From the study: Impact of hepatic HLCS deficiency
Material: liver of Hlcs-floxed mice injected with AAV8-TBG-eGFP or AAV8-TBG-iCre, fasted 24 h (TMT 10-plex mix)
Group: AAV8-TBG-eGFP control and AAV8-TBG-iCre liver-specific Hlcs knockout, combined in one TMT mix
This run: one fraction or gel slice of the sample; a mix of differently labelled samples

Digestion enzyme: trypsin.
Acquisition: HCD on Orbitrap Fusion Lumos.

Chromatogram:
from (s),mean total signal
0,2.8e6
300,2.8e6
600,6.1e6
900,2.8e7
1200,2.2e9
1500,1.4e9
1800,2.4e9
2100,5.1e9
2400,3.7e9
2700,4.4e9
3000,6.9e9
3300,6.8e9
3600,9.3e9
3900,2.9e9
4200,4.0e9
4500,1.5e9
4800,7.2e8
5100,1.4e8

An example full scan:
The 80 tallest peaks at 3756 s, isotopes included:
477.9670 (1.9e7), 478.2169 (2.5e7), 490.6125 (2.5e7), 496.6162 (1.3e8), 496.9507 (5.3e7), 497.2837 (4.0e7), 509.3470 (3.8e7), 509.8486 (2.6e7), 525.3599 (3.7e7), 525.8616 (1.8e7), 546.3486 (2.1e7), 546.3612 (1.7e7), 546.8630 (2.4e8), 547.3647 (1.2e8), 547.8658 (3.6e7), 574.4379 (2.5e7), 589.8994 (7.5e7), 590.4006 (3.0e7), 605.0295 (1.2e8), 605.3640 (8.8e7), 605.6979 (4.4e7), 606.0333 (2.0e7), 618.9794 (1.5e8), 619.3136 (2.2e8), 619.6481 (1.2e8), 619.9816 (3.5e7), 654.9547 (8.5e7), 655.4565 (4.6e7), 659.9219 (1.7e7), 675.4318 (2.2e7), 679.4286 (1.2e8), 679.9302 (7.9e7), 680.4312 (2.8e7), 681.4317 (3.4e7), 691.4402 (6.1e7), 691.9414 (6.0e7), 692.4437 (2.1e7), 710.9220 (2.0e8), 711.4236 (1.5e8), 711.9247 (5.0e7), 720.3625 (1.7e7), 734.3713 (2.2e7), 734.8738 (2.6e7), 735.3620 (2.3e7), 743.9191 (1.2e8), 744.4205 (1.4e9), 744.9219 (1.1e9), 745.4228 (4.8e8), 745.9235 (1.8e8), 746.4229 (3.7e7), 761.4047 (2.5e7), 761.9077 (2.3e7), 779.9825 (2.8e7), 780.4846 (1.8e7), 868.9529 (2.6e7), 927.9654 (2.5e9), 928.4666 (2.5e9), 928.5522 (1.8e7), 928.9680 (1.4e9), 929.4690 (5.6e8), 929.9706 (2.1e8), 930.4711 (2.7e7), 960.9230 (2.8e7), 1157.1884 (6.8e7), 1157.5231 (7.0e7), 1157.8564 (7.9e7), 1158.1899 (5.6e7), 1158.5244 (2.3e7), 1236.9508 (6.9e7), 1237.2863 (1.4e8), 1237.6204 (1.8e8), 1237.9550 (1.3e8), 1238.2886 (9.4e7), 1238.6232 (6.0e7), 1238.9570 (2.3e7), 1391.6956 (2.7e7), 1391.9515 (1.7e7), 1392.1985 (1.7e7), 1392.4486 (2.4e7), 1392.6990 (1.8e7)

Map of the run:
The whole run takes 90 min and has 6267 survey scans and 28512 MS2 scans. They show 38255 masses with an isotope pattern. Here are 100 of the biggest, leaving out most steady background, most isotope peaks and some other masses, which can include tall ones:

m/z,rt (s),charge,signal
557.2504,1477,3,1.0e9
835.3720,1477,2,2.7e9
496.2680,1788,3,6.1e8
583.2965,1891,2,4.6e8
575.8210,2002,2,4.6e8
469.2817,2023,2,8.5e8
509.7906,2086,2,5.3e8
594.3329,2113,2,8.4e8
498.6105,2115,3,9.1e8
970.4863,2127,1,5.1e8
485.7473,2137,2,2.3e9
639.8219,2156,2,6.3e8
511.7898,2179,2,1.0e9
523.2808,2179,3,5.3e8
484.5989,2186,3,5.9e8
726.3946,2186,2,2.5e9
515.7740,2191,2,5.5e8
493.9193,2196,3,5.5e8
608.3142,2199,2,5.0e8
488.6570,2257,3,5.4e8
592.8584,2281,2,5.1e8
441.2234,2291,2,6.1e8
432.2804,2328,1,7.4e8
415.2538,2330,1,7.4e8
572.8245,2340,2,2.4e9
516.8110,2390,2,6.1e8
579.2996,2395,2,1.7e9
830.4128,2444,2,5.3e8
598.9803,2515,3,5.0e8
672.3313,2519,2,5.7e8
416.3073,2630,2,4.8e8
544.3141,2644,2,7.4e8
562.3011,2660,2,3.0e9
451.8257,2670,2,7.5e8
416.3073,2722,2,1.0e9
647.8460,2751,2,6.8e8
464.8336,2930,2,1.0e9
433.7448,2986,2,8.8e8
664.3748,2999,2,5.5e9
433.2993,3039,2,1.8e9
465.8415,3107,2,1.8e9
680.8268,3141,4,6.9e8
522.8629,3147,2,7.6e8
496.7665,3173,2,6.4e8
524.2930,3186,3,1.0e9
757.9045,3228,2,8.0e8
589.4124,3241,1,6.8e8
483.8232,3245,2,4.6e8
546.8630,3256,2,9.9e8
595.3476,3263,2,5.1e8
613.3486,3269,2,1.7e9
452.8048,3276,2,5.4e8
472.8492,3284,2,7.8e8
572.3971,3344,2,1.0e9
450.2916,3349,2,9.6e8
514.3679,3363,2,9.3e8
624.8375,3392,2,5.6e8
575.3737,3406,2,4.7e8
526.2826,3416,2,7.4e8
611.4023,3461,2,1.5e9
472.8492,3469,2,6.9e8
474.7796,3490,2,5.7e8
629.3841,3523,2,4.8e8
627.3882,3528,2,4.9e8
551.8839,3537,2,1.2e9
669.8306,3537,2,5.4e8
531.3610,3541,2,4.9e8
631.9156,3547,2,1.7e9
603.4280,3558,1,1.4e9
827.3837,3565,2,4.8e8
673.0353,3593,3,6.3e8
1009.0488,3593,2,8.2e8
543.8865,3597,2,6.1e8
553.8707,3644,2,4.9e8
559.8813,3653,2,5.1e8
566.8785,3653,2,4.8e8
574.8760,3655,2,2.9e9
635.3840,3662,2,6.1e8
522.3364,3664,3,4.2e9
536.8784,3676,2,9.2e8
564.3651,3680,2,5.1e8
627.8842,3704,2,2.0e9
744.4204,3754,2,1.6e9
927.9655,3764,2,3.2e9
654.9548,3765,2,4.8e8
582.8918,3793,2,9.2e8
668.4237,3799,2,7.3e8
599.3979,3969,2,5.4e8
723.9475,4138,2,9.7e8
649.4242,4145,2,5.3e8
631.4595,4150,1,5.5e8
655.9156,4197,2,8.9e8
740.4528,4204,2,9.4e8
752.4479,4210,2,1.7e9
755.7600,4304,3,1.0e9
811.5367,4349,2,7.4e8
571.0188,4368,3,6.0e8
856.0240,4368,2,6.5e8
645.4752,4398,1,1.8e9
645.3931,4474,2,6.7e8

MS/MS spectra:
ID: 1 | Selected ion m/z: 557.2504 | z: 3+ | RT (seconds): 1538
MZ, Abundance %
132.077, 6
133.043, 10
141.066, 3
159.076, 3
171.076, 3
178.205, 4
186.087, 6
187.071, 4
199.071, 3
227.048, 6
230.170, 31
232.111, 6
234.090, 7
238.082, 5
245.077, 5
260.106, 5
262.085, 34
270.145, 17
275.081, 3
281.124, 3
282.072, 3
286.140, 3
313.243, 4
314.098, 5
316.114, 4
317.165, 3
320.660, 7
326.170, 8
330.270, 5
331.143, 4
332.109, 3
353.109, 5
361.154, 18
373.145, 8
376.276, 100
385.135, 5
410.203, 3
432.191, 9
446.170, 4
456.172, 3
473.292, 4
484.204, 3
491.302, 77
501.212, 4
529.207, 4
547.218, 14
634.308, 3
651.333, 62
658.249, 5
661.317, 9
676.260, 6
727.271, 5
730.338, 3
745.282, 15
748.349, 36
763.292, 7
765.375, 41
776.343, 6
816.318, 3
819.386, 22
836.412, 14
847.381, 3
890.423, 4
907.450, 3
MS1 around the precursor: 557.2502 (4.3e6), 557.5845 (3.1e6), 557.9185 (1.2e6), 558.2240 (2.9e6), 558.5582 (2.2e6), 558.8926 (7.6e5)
Fragment matches:
| m/z | ion |
|---|---|
| 376.276 | y1 +K(+229.16) |
| 491.302 | y2 +D |
| 651.333 | y3 +C(+57.02) |
| 326.170 | y3 2+ |
| 765.375 | y4 +N |
| 836.412 | y5 +A |
| 907.450 | y6 +A |
| 262.085 | b2 +TC(+57.02) |
| 361.154 | b3 +V |
| 432.191 | b4 +A |
| 547.218 | b5 +D |
| 676.260 | b6 +E |
| 763.292 | b7 +S |
| 473.292 | y2-H2O |
| 634.308 | y3-NH3 |
| 317.165 | y3-H2O 2+ |
| 748.349 | y4-NH3 |
| 819.386 | y5-NH3 |
| 890.423 | y6-NH3 |
| 529.207 | b5-H2O |
| 658.249 | b6-H2O |
| 745.282 | b7-H2O |
| 816.318 | b8-H2O |
| 234.090 | a2 |
| 141.066 | internal SA-H2O |
| 159.076 | internal SA |
| 186.087 | internal AN |
| 187.071 | internal AD |
| 232.111 | internal C(+57.02)V-CO |
| 245.077 | internal DE |
| 260.106 | internal C(+57.02)V |
| 275.081 | internal NC(+57.02) |
| 286.140 | internal VAD |
| 314.098 | internal DES-H2O |
| 316.114 | internal ADE |
| 331.143 | internal C(+57.02)VA |
| 332.109 | internal DES |
| 446.170 | internal C(+57.02)VAD |
| 133.043 | Imm-C(cam) |
| 230.170 | whole tag |
Best candidate: TC(+57.02)VADESAANC(+57.02)DK(+229.16) (prob. 99%)
Protein: Albumin (Alb, P07724)

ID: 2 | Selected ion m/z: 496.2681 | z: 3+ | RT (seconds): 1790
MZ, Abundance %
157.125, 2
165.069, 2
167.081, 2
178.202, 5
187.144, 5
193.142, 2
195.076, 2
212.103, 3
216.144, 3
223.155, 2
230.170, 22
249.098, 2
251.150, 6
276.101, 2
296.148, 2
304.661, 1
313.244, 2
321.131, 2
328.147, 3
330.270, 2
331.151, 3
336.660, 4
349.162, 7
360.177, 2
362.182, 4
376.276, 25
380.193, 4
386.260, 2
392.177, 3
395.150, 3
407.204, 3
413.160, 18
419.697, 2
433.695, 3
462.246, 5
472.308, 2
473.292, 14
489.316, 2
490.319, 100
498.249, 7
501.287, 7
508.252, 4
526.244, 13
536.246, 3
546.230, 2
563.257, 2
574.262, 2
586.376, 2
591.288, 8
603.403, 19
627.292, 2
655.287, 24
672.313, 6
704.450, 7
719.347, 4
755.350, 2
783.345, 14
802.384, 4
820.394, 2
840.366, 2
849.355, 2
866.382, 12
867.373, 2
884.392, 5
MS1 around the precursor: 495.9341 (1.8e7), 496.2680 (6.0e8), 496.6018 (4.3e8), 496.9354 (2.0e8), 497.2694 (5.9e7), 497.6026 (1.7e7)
Fragment matches:
| m/z | ion |
|---|---|
| 376.276 | y1 +K(+229.16) |
| 490.319 | y2 +N |
| 603.403 | y3 +L |
| 704.450 | y4 +T |
| 276.101 | b2 +M(+15.99)Q |
| 413.160 | b3 +H |
| 526.244 | b4 +L |
| 655.287 | b5 +E |
| 328.147 | b5 2+ |
| 783.345 | b6 +Q |
| 392.177 | b6 2+ |
| 884.392 | b7 +T |
| 472.308 | y2-H2O |
| 473.292 | y2-NH3 |
| 586.376 | y3-NH3 |
| 212.103 | b2-CH4SO |
| 349.162 | b3-CH4SO |
| 395.150 | b3-H2O |
| 462.246 | b4-CH4SO |
| 591.288 | b5-CH4SO |
| 719.347 | b6-CH4SO |
| 820.394 | b7-CH4SO |
| 866.382 | b7-H2O |
| 867.373 | b7-NH3 |
| 433.695 | b7-H2O 2+ |
| 498.249 | a4 |
| 627.292 | a5 |
| 755.350 | a6 |
| 223.155 | internal HL-CO |
| 251.150 | internal HL |
| 362.182 | internal HLE-H2O |
| 380.193 | internal HLE |
| 508.252 | internal QHLE |
| 230.170 | whole tag |
Best candidate: M(+15.99)QHLEQTLNK(+229.16) (prob. 98%)
Protein: Alpha-1-antitrypsin 1-4 (Serpina1d, Q00897) (or a close relative)

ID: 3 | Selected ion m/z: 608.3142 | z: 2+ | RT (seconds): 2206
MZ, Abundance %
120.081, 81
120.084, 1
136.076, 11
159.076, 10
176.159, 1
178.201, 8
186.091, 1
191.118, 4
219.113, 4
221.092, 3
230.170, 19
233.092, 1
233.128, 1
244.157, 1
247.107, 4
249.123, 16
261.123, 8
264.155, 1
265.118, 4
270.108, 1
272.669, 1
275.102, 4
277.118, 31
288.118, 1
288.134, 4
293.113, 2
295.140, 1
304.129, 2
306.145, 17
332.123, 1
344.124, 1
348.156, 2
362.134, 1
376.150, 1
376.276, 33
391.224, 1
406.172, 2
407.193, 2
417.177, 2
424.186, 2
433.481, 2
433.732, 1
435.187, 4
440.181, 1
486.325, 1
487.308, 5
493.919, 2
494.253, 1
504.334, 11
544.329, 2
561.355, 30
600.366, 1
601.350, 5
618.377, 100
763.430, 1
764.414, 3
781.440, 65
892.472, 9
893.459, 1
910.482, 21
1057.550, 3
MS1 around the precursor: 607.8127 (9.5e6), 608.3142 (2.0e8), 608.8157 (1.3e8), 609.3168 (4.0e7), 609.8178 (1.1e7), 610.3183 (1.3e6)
Fragment matches:
| m/z | ion |
|---|---|
| 376.276 | y1 +K(+229.16) |
| 504.334 | y2 +Q |
| 561.355 | y3 +G |
| 618.377 | y4 +G |
| 781.440 | y5 +Y |
| 391.224 | y5 2+ |
| 910.482 | y6 +E |
| 1057.550 | y7 +F |
| 159.076 | b2 +SA |
| 306.145 | b3 +F |
| 435.187 | b4 +E |
| 486.325 | y2-H2O |
| 487.308 | y2-NH3 |
| 544.329 | y3-NH3 |
| 600.366 | y4-H2O |
| 601.350 | y4-NH3 |
| 764.414 | y5-NH3 |
| 892.472 | y6-H2O |
| 893.459 | y6-NH3 |
| 288.134 | b3-H2O |
| 417.177 | b4-H2O |
| 407.193 | a4 |
| 191.118 | internal AF-CO |
| 219.113 | internal AF |
| 221.092 | internal YG |
| 249.123 | internal FE-CO |
| 265.118 | internal EY-CO |
| 275.102 | internal EY-H2O |
| 277.118 | internal FE |
| 293.113 | internal EY |
| 348.156 | internal AFE |
| 406.172 | internal YGGQ |
| 440.181 | internal FEY |
| 120.081 | Imm-F |
| 136.076 | Imm-Y |
| 230.170 | whole tag |
Best candidate: SAFEYGGQK(+229.16) (prob. 99%)
Protein: Delta-1-pyrroline-5-carboxylate dehydrogenase, mitochondrial (Aldh4a1, Q8CHT0)

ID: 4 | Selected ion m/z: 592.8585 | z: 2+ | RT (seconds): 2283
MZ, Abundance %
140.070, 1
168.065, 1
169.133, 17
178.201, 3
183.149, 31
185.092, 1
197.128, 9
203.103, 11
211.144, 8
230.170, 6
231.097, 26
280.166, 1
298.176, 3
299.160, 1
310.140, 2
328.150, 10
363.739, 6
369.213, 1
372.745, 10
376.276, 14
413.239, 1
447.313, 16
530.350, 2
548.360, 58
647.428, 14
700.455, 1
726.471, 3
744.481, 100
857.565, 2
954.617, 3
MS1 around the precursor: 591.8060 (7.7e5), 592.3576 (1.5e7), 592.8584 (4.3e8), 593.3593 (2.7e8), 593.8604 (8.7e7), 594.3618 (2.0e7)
Fragment matches:
| m/z | ion |
|---|---|
| 376.276 | y1 +K(+229.16) |
| 447.313 | y2 +A |
| 548.360 | y3 +T |
| 647.428 | y4 +V |
| 744.481 | y5 +P |
| 372.745 | y5 2+ |
| 857.565 | y6 +I |
| 954.617 | y7 +P |
| 231.097 | b2 +TE |
| 328.150 | b3 +P |
| 530.350 | y3-H2O |
| 726.471 | y5-H2O |
| 363.739 | y5-H2O 2+ |
| 310.140 | b3-H2O |
| 203.103 | a2 |
| 169.133 | internal PV-CO |
| 183.149 | internal PI-CO |
| 197.128 | internal PV |
| 211.144 | internal PI |
| 280.166 | internal PVT-H2O |
| 298.176 | internal PVT |
| 369.213 | internal PVTA |
| 230.170 | whole tag |
Best candidate: TEPIPVTAK(+229.16) (prob. 99%)
Protein: Mitochondrial peptide methionine sulfoxide reductase (Msra, Q9D6Y7)

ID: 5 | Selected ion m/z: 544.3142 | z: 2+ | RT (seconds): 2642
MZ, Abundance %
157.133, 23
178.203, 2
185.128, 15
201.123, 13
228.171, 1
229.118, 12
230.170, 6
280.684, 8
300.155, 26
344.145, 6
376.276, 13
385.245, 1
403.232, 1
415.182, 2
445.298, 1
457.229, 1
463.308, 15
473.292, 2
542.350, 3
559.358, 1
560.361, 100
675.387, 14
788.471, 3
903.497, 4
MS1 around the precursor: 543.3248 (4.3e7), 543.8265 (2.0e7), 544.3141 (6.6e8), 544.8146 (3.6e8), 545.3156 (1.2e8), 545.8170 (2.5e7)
Fragment matches:
| m/z | ion |
|---|---|
| 376.276 | y1 +K(+229.16) |
| 463.308 | y2 +S |
| 560.361 | y3 +P |
| 675.387 | y4 +D |
| 788.471 | y5 +L |
| 903.497 | y6 +D |
| 185.128 | b2 +AL |
| 300.155 | b3 +D |
| 445.298 | y2-H2O |
| 542.350 | y3-H2O |
| 157.133 | a2 |
| 201.123 | internal LD-CO |
| 229.118 | internal LD |
| 344.145 | internal DLD |
| 457.229 | internal LDLD |
| 230.170 | whole tag |
Best candidate: ALDLDPSK(+229.16) (prob. 99%)
Protein: 3-ketoacyl-CoA thiolase, mitochondrial (Acaa2, Q8BWT1)

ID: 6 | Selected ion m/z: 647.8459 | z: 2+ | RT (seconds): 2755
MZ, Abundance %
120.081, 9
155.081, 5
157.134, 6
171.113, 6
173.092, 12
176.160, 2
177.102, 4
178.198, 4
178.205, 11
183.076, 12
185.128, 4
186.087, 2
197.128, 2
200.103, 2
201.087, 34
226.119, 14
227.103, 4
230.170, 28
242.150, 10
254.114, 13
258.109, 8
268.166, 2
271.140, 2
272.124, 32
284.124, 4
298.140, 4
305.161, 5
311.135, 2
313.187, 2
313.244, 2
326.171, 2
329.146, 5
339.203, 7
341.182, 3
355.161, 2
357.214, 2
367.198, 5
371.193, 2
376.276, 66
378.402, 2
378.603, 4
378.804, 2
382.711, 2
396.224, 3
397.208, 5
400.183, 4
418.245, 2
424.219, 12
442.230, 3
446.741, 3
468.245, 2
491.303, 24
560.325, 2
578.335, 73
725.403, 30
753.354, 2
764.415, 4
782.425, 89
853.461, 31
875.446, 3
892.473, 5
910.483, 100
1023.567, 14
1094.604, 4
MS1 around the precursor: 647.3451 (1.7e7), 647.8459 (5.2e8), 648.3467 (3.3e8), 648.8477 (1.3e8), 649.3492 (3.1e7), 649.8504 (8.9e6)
Fragment matches:
| m/z | ion |
|---|---|
| 376.276 | y1 +K(+229.16) |
| 491.303 | y2 +D |
| 578.335 | y3 +S |
| 725.403 | y4 +F |
| 782.425 | y5 +G |
| 853.461 | y6 +A |
| 910.483 | y7 +G |
| 1023.567 | y8 +L |
| 1094.604 | y9 +A |
| 201.087 | b2 +EA |
| 272.124 | b3 +A |
| 442.230 | b5 +LG |
| 560.325 | y3-H2O |
| 764.415 | y5-H2O |
| 382.711 | y5-H2O 2+ |
| 892.473 | y7-H2O |
| 446.741 | y7-H2O 2+ |
| 183.076 | b2-H2O |
| 254.114 | b3-H2O |
| 367.198 | b4-H2O |
| 424.219 | b5-H2O |
| 173.092 | a2 |
| 157.134 | internal AL-CO |
| 171.113 | internal LG |
| 185.128 | internal AL |
| 186.087 | internal GAG |
| 242.150 | internal ALG |
| 313.187 | internal AALG |
| 120.081 | Imm-F |
| 230.170 | whole tag |
Best candidate: EAALGAGFSDK(+229.16) (prob. 99%)
Protein: Trifunctional enzyme subunit beta, mitochondrial (Hadhb, Q99JY0)

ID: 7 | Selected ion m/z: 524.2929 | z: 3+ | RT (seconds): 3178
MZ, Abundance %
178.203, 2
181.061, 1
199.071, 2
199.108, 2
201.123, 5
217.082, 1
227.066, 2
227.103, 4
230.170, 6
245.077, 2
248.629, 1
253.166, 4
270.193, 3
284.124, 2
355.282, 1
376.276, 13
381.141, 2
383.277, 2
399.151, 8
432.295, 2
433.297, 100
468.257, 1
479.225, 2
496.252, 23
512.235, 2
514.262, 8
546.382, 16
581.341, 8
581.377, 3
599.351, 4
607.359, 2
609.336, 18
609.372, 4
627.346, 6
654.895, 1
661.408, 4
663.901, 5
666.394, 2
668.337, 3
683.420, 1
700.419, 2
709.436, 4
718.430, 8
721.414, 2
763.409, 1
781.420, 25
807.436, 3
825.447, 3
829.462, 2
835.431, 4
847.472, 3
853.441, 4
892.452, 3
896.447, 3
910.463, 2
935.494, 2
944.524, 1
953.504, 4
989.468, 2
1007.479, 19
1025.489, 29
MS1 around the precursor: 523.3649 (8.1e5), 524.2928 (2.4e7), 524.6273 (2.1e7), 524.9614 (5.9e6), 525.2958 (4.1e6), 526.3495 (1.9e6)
Fragment matches:
| m/z | ion |
|---|---|
| 376.276 | y1 +K(+229.16) |
| 433.297 | y2 +G |
| 546.382 | y3 +L |
| 661.408 | y4 +D |
| 718.430 | y5 +G |
| 847.472 | y6 +E |
| 944.524 | y7 +P |
| 607.359 | y9 2+ +RL |
| 663.901 | y10 2+ +L |
| 721.414 | y11 2+ +D |
| 245.077 | b2 +ED |
| 514.262 | b4 +LR |
| 627.346 | b5 +L |
| 853.441 | b7 +PE |
| 910.463 | b8 +G |
| 1025.489 | b9 +D |
| 700.419 | y5-H2O |
| 829.462 | y6-H2O |
| 654.895 | y10-H2O 2+ |
| 227.066 | b2-H2O |
| 496.252 | b4-H2O |
| 248.629 | b4-H2O 2+ |
| 609.336 | b5-H2O |
| 835.431 | b7-H2O |
| 892.452 | b8-H2O |
| 1007.479 | b9-H2O |
| 217.082 | a2 |
| 599.351 | a5 |
| 825.447 | a7 |
| 199.108 | internal PE-CO |
| 227.103 | internal PE |
| 270.193 | internal LR |
| 284.124 | internal PEG |
| 383.277 | internal LRL |
| 399.151 | internal PEGD |
| 512.235 | internal PEGDL |
| 230.170 | whole tag |
Best candidate: EDLRLPEGDLGK(+229.16) (prob. 99%)
Protein: Eukaryotic translation initiation factor 5A-1 (Eif5a, P63242)

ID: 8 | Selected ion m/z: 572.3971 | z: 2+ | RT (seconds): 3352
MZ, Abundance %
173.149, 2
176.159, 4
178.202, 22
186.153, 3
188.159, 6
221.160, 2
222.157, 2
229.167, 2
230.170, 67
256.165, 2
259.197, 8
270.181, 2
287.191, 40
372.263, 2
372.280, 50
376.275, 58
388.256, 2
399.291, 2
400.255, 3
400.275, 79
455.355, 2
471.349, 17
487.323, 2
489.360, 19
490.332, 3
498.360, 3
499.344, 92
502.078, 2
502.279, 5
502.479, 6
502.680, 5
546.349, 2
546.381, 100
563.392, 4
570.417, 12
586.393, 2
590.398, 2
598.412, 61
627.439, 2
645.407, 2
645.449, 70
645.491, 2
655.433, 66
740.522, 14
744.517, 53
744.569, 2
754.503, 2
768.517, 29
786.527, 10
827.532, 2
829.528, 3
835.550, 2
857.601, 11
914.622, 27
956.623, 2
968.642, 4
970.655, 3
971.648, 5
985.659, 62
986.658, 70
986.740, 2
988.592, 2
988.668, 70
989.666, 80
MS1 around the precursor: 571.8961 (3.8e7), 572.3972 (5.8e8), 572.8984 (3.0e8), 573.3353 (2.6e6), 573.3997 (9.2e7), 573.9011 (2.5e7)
Fragment matches:
| m/z | ion |
|---|---|
| 376.275 | y1 +K(+229.16) |
| 489.360 | y2 +I |
| 546.381 | y3 +G |
| 645.449 | y4 +V |
| 744.517 | y5 +V |
| 857.601 | y6 +I |
| 287.191 | b1 +(+229.16)-G |
| 400.275 | b2 +I |
| 499.344 | b3 +V |
| 598.412 | b4 +V |
| 655.433 | b5 +G |
| 768.517 | b6 +I |
| 627.439 | y4-H2O |
| 259.197 | a1 |
| 372.280 | a2 |
| 471.349 | a3 |
| 570.417 | a4 |
| 740.522 | a6 |
| 563.392 | p-H2O 2+ |
| 256.165 | internal VVG |
| 270.181 | internal VGI |
| 230.170 | whole tag |
Best candidate: (+229.16)-GIVVGIK(+229.16) (prob. 99%)
Protein: Fructose-bisphosphate aldolase B (Aldob, Q91Y97)

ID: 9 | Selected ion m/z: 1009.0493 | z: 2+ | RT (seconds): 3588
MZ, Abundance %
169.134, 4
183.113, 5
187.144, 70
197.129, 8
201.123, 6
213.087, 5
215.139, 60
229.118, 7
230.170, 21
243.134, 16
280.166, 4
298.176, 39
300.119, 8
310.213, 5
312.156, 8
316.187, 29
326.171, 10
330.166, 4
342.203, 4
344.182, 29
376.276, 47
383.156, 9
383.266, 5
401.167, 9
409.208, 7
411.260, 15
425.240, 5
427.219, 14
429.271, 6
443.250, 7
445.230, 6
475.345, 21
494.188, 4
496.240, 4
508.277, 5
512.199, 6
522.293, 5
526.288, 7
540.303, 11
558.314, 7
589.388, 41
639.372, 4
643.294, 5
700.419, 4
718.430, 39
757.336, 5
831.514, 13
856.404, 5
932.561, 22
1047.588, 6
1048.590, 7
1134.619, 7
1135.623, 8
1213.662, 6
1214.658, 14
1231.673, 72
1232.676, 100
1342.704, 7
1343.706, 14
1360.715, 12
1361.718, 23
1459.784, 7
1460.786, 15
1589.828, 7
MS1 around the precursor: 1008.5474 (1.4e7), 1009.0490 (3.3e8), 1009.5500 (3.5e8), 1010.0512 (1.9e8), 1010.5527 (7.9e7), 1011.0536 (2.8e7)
Fragment matches:
| m/z | ion |
|---|---|
| 376.276 | y1 +K(+229.16) |
| 475.345 | y2 +V |
| 589.388 | y3 +N |
| 718.430 | y4 +E |
| 831.514 | y5 +I |
| 932.561 | y6 +T |
| 1047.588 | y7 +D |
| 1134.619 | y8 +S |
| 1231.673 | y9 +P |
| 1360.715 | y10 +E |
| 1459.784 | y11 +V |
| 215.139 | b2 +TI |
| 316.187 | b3 +T |
| 429.271 | b4 +L |
| 558.314 | b5 +E |
| 700.419 | y4-H2O |
| 1213.662 | y9-H2O |
| 1214.658 | y9-NH3 |
| 1342.704 | y10-H2O |
| 197.129 | b2-H2O |
| 298.176 | b3-H2O |
| 411.260 | b4-H2O |
| 540.303 | b5-H2O |
| 639.372 | b6-H2O |
| 187.144 | a2 |
| 201.123 | internal EV-CO |
| 229.118 | internal EV |
| 243.134 | internal LE |
| 300.119 | internal PSD |
| 312.156 | internal DTI-H2O |
| 326.171 | internal VEP |
| 330.166 | internal DTI |
| 342.203 | internal LEV |
| 344.182 | internal TLE |
| 401.167 | internal PSDT |
| 443.250 | internal TLEV |
| 643.294 | internal PSDTIE |
| 230.170 | whole tag |
| 1048.590 | y7 iso1 |
| 1135.623 | y8 iso1 |
| 1232.676 | y9 iso1 |
Best candidate: TITLEVEPSDTIENVK(+229.16) (prob. 99%)
Protein: Ubiquitin-ribosomal protein eS31 fusion protein (Rps27a, P62983) (or a close relative)

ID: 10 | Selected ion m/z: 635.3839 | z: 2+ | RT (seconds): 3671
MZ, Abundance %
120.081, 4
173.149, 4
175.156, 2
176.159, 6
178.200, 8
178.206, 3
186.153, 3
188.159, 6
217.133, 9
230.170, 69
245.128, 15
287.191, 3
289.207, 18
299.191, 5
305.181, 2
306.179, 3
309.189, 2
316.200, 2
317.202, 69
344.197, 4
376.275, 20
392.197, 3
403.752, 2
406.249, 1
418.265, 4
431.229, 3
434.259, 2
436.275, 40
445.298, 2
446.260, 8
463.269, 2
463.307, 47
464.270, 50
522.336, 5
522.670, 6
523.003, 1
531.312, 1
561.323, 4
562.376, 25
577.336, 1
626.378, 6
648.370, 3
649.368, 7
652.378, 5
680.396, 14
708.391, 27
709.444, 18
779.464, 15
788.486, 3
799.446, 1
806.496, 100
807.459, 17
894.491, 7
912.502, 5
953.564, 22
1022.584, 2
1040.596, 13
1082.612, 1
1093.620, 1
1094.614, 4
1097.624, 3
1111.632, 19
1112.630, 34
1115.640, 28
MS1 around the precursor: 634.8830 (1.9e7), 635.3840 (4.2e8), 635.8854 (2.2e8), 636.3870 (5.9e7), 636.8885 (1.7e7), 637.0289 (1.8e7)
Fragment matches:
| m/z | ion |
|---|---|
| 376.275 | y1 +K(+229.16) |
| 463.307 | y2 +S |
| 562.376 | y3 +V |
| 709.444 | y4 +F |
| 806.496 | y5 +P |
| 403.752 | y5 2+ |
| 953.564 | y6 +F |
| 317.202 | b1 +(+229.16)-S |
| 464.270 | b2 +F |
| 561.323 | b3 +P |
| 708.391 | b4 +F |
| 807.459 | b5 +V |
| 894.491 | b6 +S |
| 445.298 | y2-H2O |
| 788.486 | y5-H2O |
| 446.260 | b2-H2O |
| 289.207 | a1 |
| 436.275 | a2 |
| 680.396 | a4 |
| 779.464 | a5 |
| 626.378 | p-H2O 2+ |
| 217.133 | internal FP-CO |
| 245.128 | internal FP |
| 344.197 | internal PFV |
| 392.197 | internal FPF |
| 431.229 | internal PFVS |
| 120.081 | Imm-F |
| 230.170 | whole tag |
Best candidate: (+229.16)-SFPFVSK(+229.16) (prob. 99%)
Protein: Carbamoyl-phosphate synthase [ammonia], mitochondrial (Cps1, Q8C196) (or a close relative)

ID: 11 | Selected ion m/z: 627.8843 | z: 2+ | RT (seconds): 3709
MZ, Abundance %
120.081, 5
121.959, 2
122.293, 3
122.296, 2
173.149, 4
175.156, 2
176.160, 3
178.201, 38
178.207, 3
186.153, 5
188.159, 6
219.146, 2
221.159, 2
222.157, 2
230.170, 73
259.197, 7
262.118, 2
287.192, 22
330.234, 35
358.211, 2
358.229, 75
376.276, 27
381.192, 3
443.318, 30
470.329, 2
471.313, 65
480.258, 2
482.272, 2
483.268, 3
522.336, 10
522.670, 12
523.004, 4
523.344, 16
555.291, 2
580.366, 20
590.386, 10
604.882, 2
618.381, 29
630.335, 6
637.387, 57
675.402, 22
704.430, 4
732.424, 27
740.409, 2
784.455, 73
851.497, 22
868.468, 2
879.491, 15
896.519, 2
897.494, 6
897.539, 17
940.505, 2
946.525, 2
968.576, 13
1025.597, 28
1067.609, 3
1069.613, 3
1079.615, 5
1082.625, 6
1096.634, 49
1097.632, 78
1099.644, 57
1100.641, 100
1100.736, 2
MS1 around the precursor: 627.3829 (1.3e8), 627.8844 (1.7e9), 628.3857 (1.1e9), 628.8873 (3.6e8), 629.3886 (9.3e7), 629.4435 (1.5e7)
Fragment matches:
| m/z | ion |
|---|---|
| 376.276 | y1 +K(+229.16) |
| 523.344 | y2 +F |
| 580.366 | y3 +G |
| 637.387 | y4 +G |
| 784.455 | y5 +F |
| 897.539 | y6 +I |
| 968.576 | y7 +A |
| 287.192 | b1 +(+229.16)-G |
| 358.229 | b2 +A |
| 471.313 | b3 +I |
| 618.381 | b4 +F |
| 675.402 | b5 +G |
| 732.424 | b6 +G |
| 879.491 | b7 +F |
| 259.197 | a1 |
| 330.234 | a2 |
| 443.318 | a3 |
| 590.386 | a4 |
| 704.430 | a6 |
| 851.497 | a7 |
| 262.118 | internal FGG |
| 120.081 | Imm-F |
| 230.170 | whole tag |
Best candidate: (+229.16)-GAIFGGFK(+229.16) (prob. 99%)
Protein: Alcohol dehydrogenase 1 (Adh1, P00329)

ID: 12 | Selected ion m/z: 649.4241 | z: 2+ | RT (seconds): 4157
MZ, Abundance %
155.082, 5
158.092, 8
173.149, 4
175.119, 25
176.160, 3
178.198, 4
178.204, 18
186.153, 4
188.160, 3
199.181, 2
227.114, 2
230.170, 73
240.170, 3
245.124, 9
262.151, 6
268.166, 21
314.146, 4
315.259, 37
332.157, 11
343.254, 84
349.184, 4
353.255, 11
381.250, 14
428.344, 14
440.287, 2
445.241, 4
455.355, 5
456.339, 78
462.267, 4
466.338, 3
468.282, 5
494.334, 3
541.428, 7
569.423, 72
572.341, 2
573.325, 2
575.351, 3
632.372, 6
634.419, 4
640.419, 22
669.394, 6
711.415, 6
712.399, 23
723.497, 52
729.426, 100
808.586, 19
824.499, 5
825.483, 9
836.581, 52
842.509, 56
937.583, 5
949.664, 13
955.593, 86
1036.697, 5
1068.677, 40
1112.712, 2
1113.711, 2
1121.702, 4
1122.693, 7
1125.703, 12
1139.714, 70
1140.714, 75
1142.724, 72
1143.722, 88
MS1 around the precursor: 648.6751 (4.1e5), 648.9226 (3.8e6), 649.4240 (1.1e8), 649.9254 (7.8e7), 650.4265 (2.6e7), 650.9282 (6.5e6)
Fragment matches:
| m/z | ion |
|---|---|
| 175.119 | y1 +R |
| 262.151 | y2 +S |
| 349.184 | y3 +S |
| 462.267 | y4 +I |
| 575.351 | y5 +L |
| 632.372 | y6 +G |
| 729.426 | y7 +P |
| 842.509 | y8 +L |
| 955.593 | y9 +I |
| 343.254 | b1 +(+229.16)-L |
| 456.339 | b2 +I |
| 569.423 | b3 +L |
| 723.497 | b5 +PG |
| 836.581 | b6 +L |
| 949.664 | b7 +I |
| 1036.697 | b8 +S |
| 158.092 | y1-NH3 |
| 245.124 | y2-NH3 |
| 332.157 | y3-NH3 |
| 445.241 | y4-NH3 |
| 711.415 | y7-H2O |
| 712.399 | y7-NH3 |
| 824.499 | y8-H2O |
| 825.483 | y8-NH3 |
| 937.583 | y9-H2O |
| 315.259 | a1 |
| 428.344 | a2 |
| 541.428 | a3 |
| 808.586 | a6 |
| 640.419 | p-H2O 2+ |
| 155.082 | internal PG |
| 268.166 | internal LPG |
| 381.250 | internal ILPG |
| 468.282 | internal PGLIS |
| 230.170 | whole tag |
Best candidate: (+229.16)-LILPGLISSR (prob. 99%)
Protein: Selenium-binding protein 2 (Selenbp2, Q63836) (or a close relative)

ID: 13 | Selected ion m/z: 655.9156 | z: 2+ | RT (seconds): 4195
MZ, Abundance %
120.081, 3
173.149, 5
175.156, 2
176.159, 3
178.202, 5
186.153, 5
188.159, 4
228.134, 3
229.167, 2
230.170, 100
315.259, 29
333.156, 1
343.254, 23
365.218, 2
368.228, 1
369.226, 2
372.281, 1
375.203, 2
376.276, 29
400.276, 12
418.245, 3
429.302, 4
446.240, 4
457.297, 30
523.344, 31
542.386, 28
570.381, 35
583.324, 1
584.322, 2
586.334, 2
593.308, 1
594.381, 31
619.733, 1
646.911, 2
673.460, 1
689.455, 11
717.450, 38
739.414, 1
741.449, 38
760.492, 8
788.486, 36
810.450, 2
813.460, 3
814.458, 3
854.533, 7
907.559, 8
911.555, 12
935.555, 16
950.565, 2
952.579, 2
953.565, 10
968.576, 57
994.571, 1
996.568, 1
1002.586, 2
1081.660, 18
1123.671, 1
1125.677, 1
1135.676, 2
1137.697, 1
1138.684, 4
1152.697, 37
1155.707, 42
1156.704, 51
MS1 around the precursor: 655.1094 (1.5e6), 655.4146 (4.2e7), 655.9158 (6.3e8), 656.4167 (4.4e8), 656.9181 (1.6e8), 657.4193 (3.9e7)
Fragment matches:
| m/z | ion |
|---|---|
| 376.276 | y1 +K(+229.16) |
| 523.344 | y2 +F |
| 594.381 | y3 +A |
| 741.449 | y4 +F |
| 854.533 | y5 +I |
| 911.555 | y6 +G |
| 968.576 | y7 +G |
| 343.254 | b1 +(+229.16)-I |
| 400.276 | b2 +G |
| 457.297 | b3 +G |
| 570.381 | b4 +I |
| 717.450 | b5 +F |
| 788.486 | b6 +A |
| 935.555 | b7 +F |
| 315.259 | a1 |
| 372.281 | a2 |
| 429.302 | a3 |
| 542.386 | a4 |
| 689.455 | a5 |
| 760.492 | a6 |
| 907.559 | a7 |
| 646.911 | p-H2O 2+ |
| 228.134 | internal GGI |
| 375.203 | internal GGIF |
| 120.081 | Imm-F |
| 230.170 | whole tag |
Best candidate: (+229.16)-IGGIFAFK(+229.16) (prob. 99%)
Protein: Sterol carrier protein 2 (Scp2, P32020)

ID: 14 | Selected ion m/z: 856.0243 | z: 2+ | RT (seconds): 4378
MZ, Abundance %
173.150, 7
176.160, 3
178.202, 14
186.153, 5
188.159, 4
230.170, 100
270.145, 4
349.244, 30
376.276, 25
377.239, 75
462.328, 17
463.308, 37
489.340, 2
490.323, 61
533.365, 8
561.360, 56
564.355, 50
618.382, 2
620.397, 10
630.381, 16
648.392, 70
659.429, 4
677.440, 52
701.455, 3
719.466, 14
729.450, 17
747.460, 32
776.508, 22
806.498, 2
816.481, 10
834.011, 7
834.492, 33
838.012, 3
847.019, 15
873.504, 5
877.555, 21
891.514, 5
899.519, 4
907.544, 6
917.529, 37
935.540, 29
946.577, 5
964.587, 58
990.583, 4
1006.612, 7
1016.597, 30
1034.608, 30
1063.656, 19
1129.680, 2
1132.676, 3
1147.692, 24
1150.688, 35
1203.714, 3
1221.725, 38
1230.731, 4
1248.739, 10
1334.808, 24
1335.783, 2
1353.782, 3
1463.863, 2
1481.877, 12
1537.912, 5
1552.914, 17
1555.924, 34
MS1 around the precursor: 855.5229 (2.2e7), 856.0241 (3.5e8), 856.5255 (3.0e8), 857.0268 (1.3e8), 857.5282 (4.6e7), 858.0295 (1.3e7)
Fragment matches:
| m/z | ion |
|---|---|
| 376.276 | y1 +K(+229.16) |
| 463.308 | y2 +S |
| 564.355 | y3 +T |
| 677.440 | y4 +L |
| 776.508 | y5 +V |
| 877.555 | y6 +T |
| 964.587 | y7 +S |
| 1063.656 | y8 +V |
| 1150.688 | y9 +S |
| 1221.725 | y10 +A |
| 1334.808 | y11 +L |
| 377.239 | b1 +(+229.16)-F |
| 490.323 | b2 +L |
| 561.360 | b3 +A |
| 648.392 | b4 +S |
| 747.460 | b5 +V |
| 834.492 | b6 +S |
| 935.540 | b7 +T |
| 1034.608 | b8 +V |
| 1147.692 | b9 +L |
| 1248.739 | b10 +T |
| 1335.783 | b11 +S |
| 659.429 | y4-H2O |
| 946.577 | y7-H2O |
| 1132.676 | y9-H2O |
| 1203.714 | y10-H2O |
| 630.381 | b4-H2O |
| 729.450 | b5-H2O |
| 816.481 | b6-H2O |
| 917.529 | b7-H2O |
| 1016.597 | b8-H2O |
| 1129.680 | b9-H2O |
| 1230.731 | b10-H2O |
| 349.244 | a1 |
| 462.328 | a2 |
| 533.365 | a3 |
| 620.397 | a4 |
| 719.466 | a5 |
| 806.498 | a6 |
| 907.544 | a7 |
| 1006.612 | a8 |
| 847.019 | p-H2O 2+ |
| 230.170 | whole tag |
Best candidate: (+229.16)-FLASVSTVLTSK(+229.16) (prob. 50%); else (+229.16)-FIASVSTVLTSK(+229.16) (prob. 50%)
Leucine and isoleucine cannot be told apart here.
Protein: Hemoglobin subunit alpha (Hba, P01942) (or a close relative)

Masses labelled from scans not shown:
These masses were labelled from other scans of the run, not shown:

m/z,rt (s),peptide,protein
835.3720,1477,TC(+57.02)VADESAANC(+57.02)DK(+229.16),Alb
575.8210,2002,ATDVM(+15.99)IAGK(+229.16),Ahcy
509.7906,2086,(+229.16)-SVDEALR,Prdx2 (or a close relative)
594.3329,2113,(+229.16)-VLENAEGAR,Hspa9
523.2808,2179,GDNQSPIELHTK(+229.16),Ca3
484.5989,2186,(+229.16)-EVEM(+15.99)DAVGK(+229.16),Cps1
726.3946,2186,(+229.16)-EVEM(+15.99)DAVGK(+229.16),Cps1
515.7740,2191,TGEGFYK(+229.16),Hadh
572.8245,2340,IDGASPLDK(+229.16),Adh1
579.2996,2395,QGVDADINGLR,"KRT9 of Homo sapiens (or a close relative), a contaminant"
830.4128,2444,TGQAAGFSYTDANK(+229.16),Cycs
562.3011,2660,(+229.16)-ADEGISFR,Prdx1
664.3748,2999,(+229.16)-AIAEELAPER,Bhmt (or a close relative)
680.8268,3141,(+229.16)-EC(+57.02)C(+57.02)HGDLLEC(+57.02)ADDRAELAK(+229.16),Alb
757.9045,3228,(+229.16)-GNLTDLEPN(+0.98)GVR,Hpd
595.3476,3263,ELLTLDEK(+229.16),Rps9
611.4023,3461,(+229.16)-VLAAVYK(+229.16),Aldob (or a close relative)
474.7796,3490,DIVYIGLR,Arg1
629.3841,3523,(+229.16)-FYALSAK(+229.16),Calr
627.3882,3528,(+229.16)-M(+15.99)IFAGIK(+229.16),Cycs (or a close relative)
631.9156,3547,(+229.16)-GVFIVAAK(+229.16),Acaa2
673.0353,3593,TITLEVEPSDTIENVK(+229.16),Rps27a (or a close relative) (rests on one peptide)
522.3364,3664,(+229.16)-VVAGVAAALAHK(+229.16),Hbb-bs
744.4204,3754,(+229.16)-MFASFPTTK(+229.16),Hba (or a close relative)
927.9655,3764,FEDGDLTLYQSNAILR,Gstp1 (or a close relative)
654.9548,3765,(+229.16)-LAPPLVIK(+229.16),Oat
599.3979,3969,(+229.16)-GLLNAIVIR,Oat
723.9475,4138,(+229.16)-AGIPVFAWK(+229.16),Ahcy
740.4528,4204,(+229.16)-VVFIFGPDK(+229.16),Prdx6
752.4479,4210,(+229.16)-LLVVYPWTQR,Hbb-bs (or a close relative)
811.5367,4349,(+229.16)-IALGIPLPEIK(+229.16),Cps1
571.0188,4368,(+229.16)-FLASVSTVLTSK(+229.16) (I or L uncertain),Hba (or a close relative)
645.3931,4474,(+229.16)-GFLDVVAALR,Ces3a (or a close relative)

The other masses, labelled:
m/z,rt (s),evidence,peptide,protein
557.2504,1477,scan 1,TC(+57.02)VADESAANC(+57.02)DK(+229.16),Alb
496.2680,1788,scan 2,M(+15.99)QHLEQTLNK(+229.16),Serpina1d (or a close relative)
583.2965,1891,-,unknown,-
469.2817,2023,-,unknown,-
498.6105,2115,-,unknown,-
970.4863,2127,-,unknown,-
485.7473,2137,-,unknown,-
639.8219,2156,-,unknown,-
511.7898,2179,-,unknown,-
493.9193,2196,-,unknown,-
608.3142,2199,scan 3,SAFEYGGQK(+229.16),Aldh4a1
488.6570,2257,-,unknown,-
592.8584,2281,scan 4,TEPIPVTAK(+229.16),Msra
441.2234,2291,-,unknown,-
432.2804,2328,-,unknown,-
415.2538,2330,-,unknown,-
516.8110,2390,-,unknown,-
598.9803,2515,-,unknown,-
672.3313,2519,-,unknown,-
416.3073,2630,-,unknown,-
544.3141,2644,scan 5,ALDLDPSK(+229.16),Acaa2
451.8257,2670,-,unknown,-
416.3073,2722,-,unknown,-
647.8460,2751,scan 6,EAALGAGFSDK(+229.16),Hadhb
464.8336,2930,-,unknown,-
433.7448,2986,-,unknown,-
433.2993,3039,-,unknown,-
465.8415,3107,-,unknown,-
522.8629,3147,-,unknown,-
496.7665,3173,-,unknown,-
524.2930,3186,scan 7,EDLRLPEGDLGK(+229.16),Eif5a
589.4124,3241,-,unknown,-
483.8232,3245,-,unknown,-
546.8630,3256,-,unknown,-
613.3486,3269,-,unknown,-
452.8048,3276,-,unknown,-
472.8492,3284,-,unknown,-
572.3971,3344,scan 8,(+229.16)-GIVVGIK(+229.16),Aldob
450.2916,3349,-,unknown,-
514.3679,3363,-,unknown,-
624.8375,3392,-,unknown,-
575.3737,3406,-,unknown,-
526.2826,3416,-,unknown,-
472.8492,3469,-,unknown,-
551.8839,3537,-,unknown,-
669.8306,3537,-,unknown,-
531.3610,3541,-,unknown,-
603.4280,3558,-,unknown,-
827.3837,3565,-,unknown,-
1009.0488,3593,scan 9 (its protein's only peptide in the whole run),TITLEVEPSDTIENVK(+229.16),Rps27a (or a close relative) (rests on one peptide)
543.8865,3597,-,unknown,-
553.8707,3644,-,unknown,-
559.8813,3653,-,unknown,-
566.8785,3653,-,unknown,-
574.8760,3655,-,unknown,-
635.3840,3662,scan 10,(+229.16)-SFPFVSK(+229.16),Cps1 (or a close relative)
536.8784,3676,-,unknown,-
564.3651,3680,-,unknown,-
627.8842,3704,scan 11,(+229.16)-GAIFGGFK(+229.16),Adh1
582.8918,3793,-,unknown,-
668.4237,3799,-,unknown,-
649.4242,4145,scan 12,(+229.16)-LILPGLISSR,Selenbp2 (or a close relative)
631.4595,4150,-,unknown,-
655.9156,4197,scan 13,(+229.16)-IGGIFAFK(+229.16),Scp2
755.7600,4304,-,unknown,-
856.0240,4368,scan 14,(+229.16)-FLASVSTVLTSK(+229.16) (I or L uncertain),Hba (or a close relative)
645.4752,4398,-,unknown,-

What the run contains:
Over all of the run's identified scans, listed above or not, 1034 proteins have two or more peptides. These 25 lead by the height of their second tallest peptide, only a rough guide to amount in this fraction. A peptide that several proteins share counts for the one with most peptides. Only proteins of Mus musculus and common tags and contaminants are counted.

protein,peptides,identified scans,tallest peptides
"Beta-globin (Hbb-bs, A8DUK4)",14,138,4.2e9 3.0e9 1.7e9
"Alcohol dehydrogenase 1 (Adh1, P00329)",14,55,2.4e9 2.0e9 4.3e8
"Fructose-bisphosphate aldolase B (Aldob, Q91Y97)",16,36,1.5e9 1.0e9 1.7e8
"Carbamoyl-phosphate synthase [ammonia], mitochondrial (Cps1, Q8C196)",39,199,2.5e9 7.4e8 6.1e8
"3-ketoacyl-CoA thiolase, mitochondrial (Acaa2, Q8BWT1)",8,24,1.7e9 7.4e8 1.4e8
"Albumin (Alb, P07724)",20,150,2.7e9 6.9e8 3.2e8
"Hemoglobin subunit alpha (Hba, P01942)",14,110,1.6e9 6.5e8 1.6e8
"Cytochrome c, somatic (Cycs, P62897)",3,13,5.3e8 4.9e8 2.6e7
"Ornithine aminotransferase, mitochondrial (Oat, P29758)",6,15,5.4e8 4.8e8 3.9e7
"Adenosylhomocysteinase (Ahcy, P50247)",8,29,9.7e8 4.6e8 3.7e8
"Aldehyde dehydrogenase, mitochondrial (Aldh2, P47738)",16,50,4.8e8 4.1e8 5.3e7
"Calreticulin (Calr, P14211)",10,26,4.8e8 4.0e8 1.2e8
"Arginase-1 (Arg1, Q61176)",9,29,5.7e8 3.6e8 6.0e7
"L-lactate dehydrogenase A chain (Ldha, P06151)",5,13,4.3e8 3.6e8 1.9e8
"Glutathione S-transferase P 1 (Gstp1, P19157)",10,100,3.2e9 3.3e8 5.9e7
"Peroxiredoxin-6 (Prdx6, O08709)",7,15,9.4e8 3.3e8 1.1e7
"Serine protease inhibitor A3K (Serpina3k, P07759)",4,52,2.7e8 2.7e8 2.6e7
"Carboxylesterase 3A (Ces3a, Q63880)",12,41,6.7e8 2.7e8 1.0e8
"Hydroxyacyl-coenzyme A dehydrogenase, mitochondrial (Hadh, Q61425)",6,16,5.5e8 2.7e8 3.6e7
"Sterol carrier protein 2 (Scp2, P32020)",8,33,8.9e8 2.6e8 1.5e8
"Heat shock cognate 71 kDa protein (Hspa8, P63017)",8,18,4.3e8 2.6e8 6.3e7
"Selenium-binding protein 2 (Selenbp2, Q63836)",13,40,5.3e8 2.4e8 2.3e8
"Protein disulfide-isomerase (P4hb, P09103)",8,31,2.6e8 2.4e8 1.8e8
"Heat shock protein HSP 90-beta (Hsp90ab1, P11499)",13,29,4.3e8 2.4e8 5.2e7
"Glyceraldehyde-3-phosphate dehydrogenase (Gapdh, P16858)",4,59,4.2e8 2.3e8 2.1e6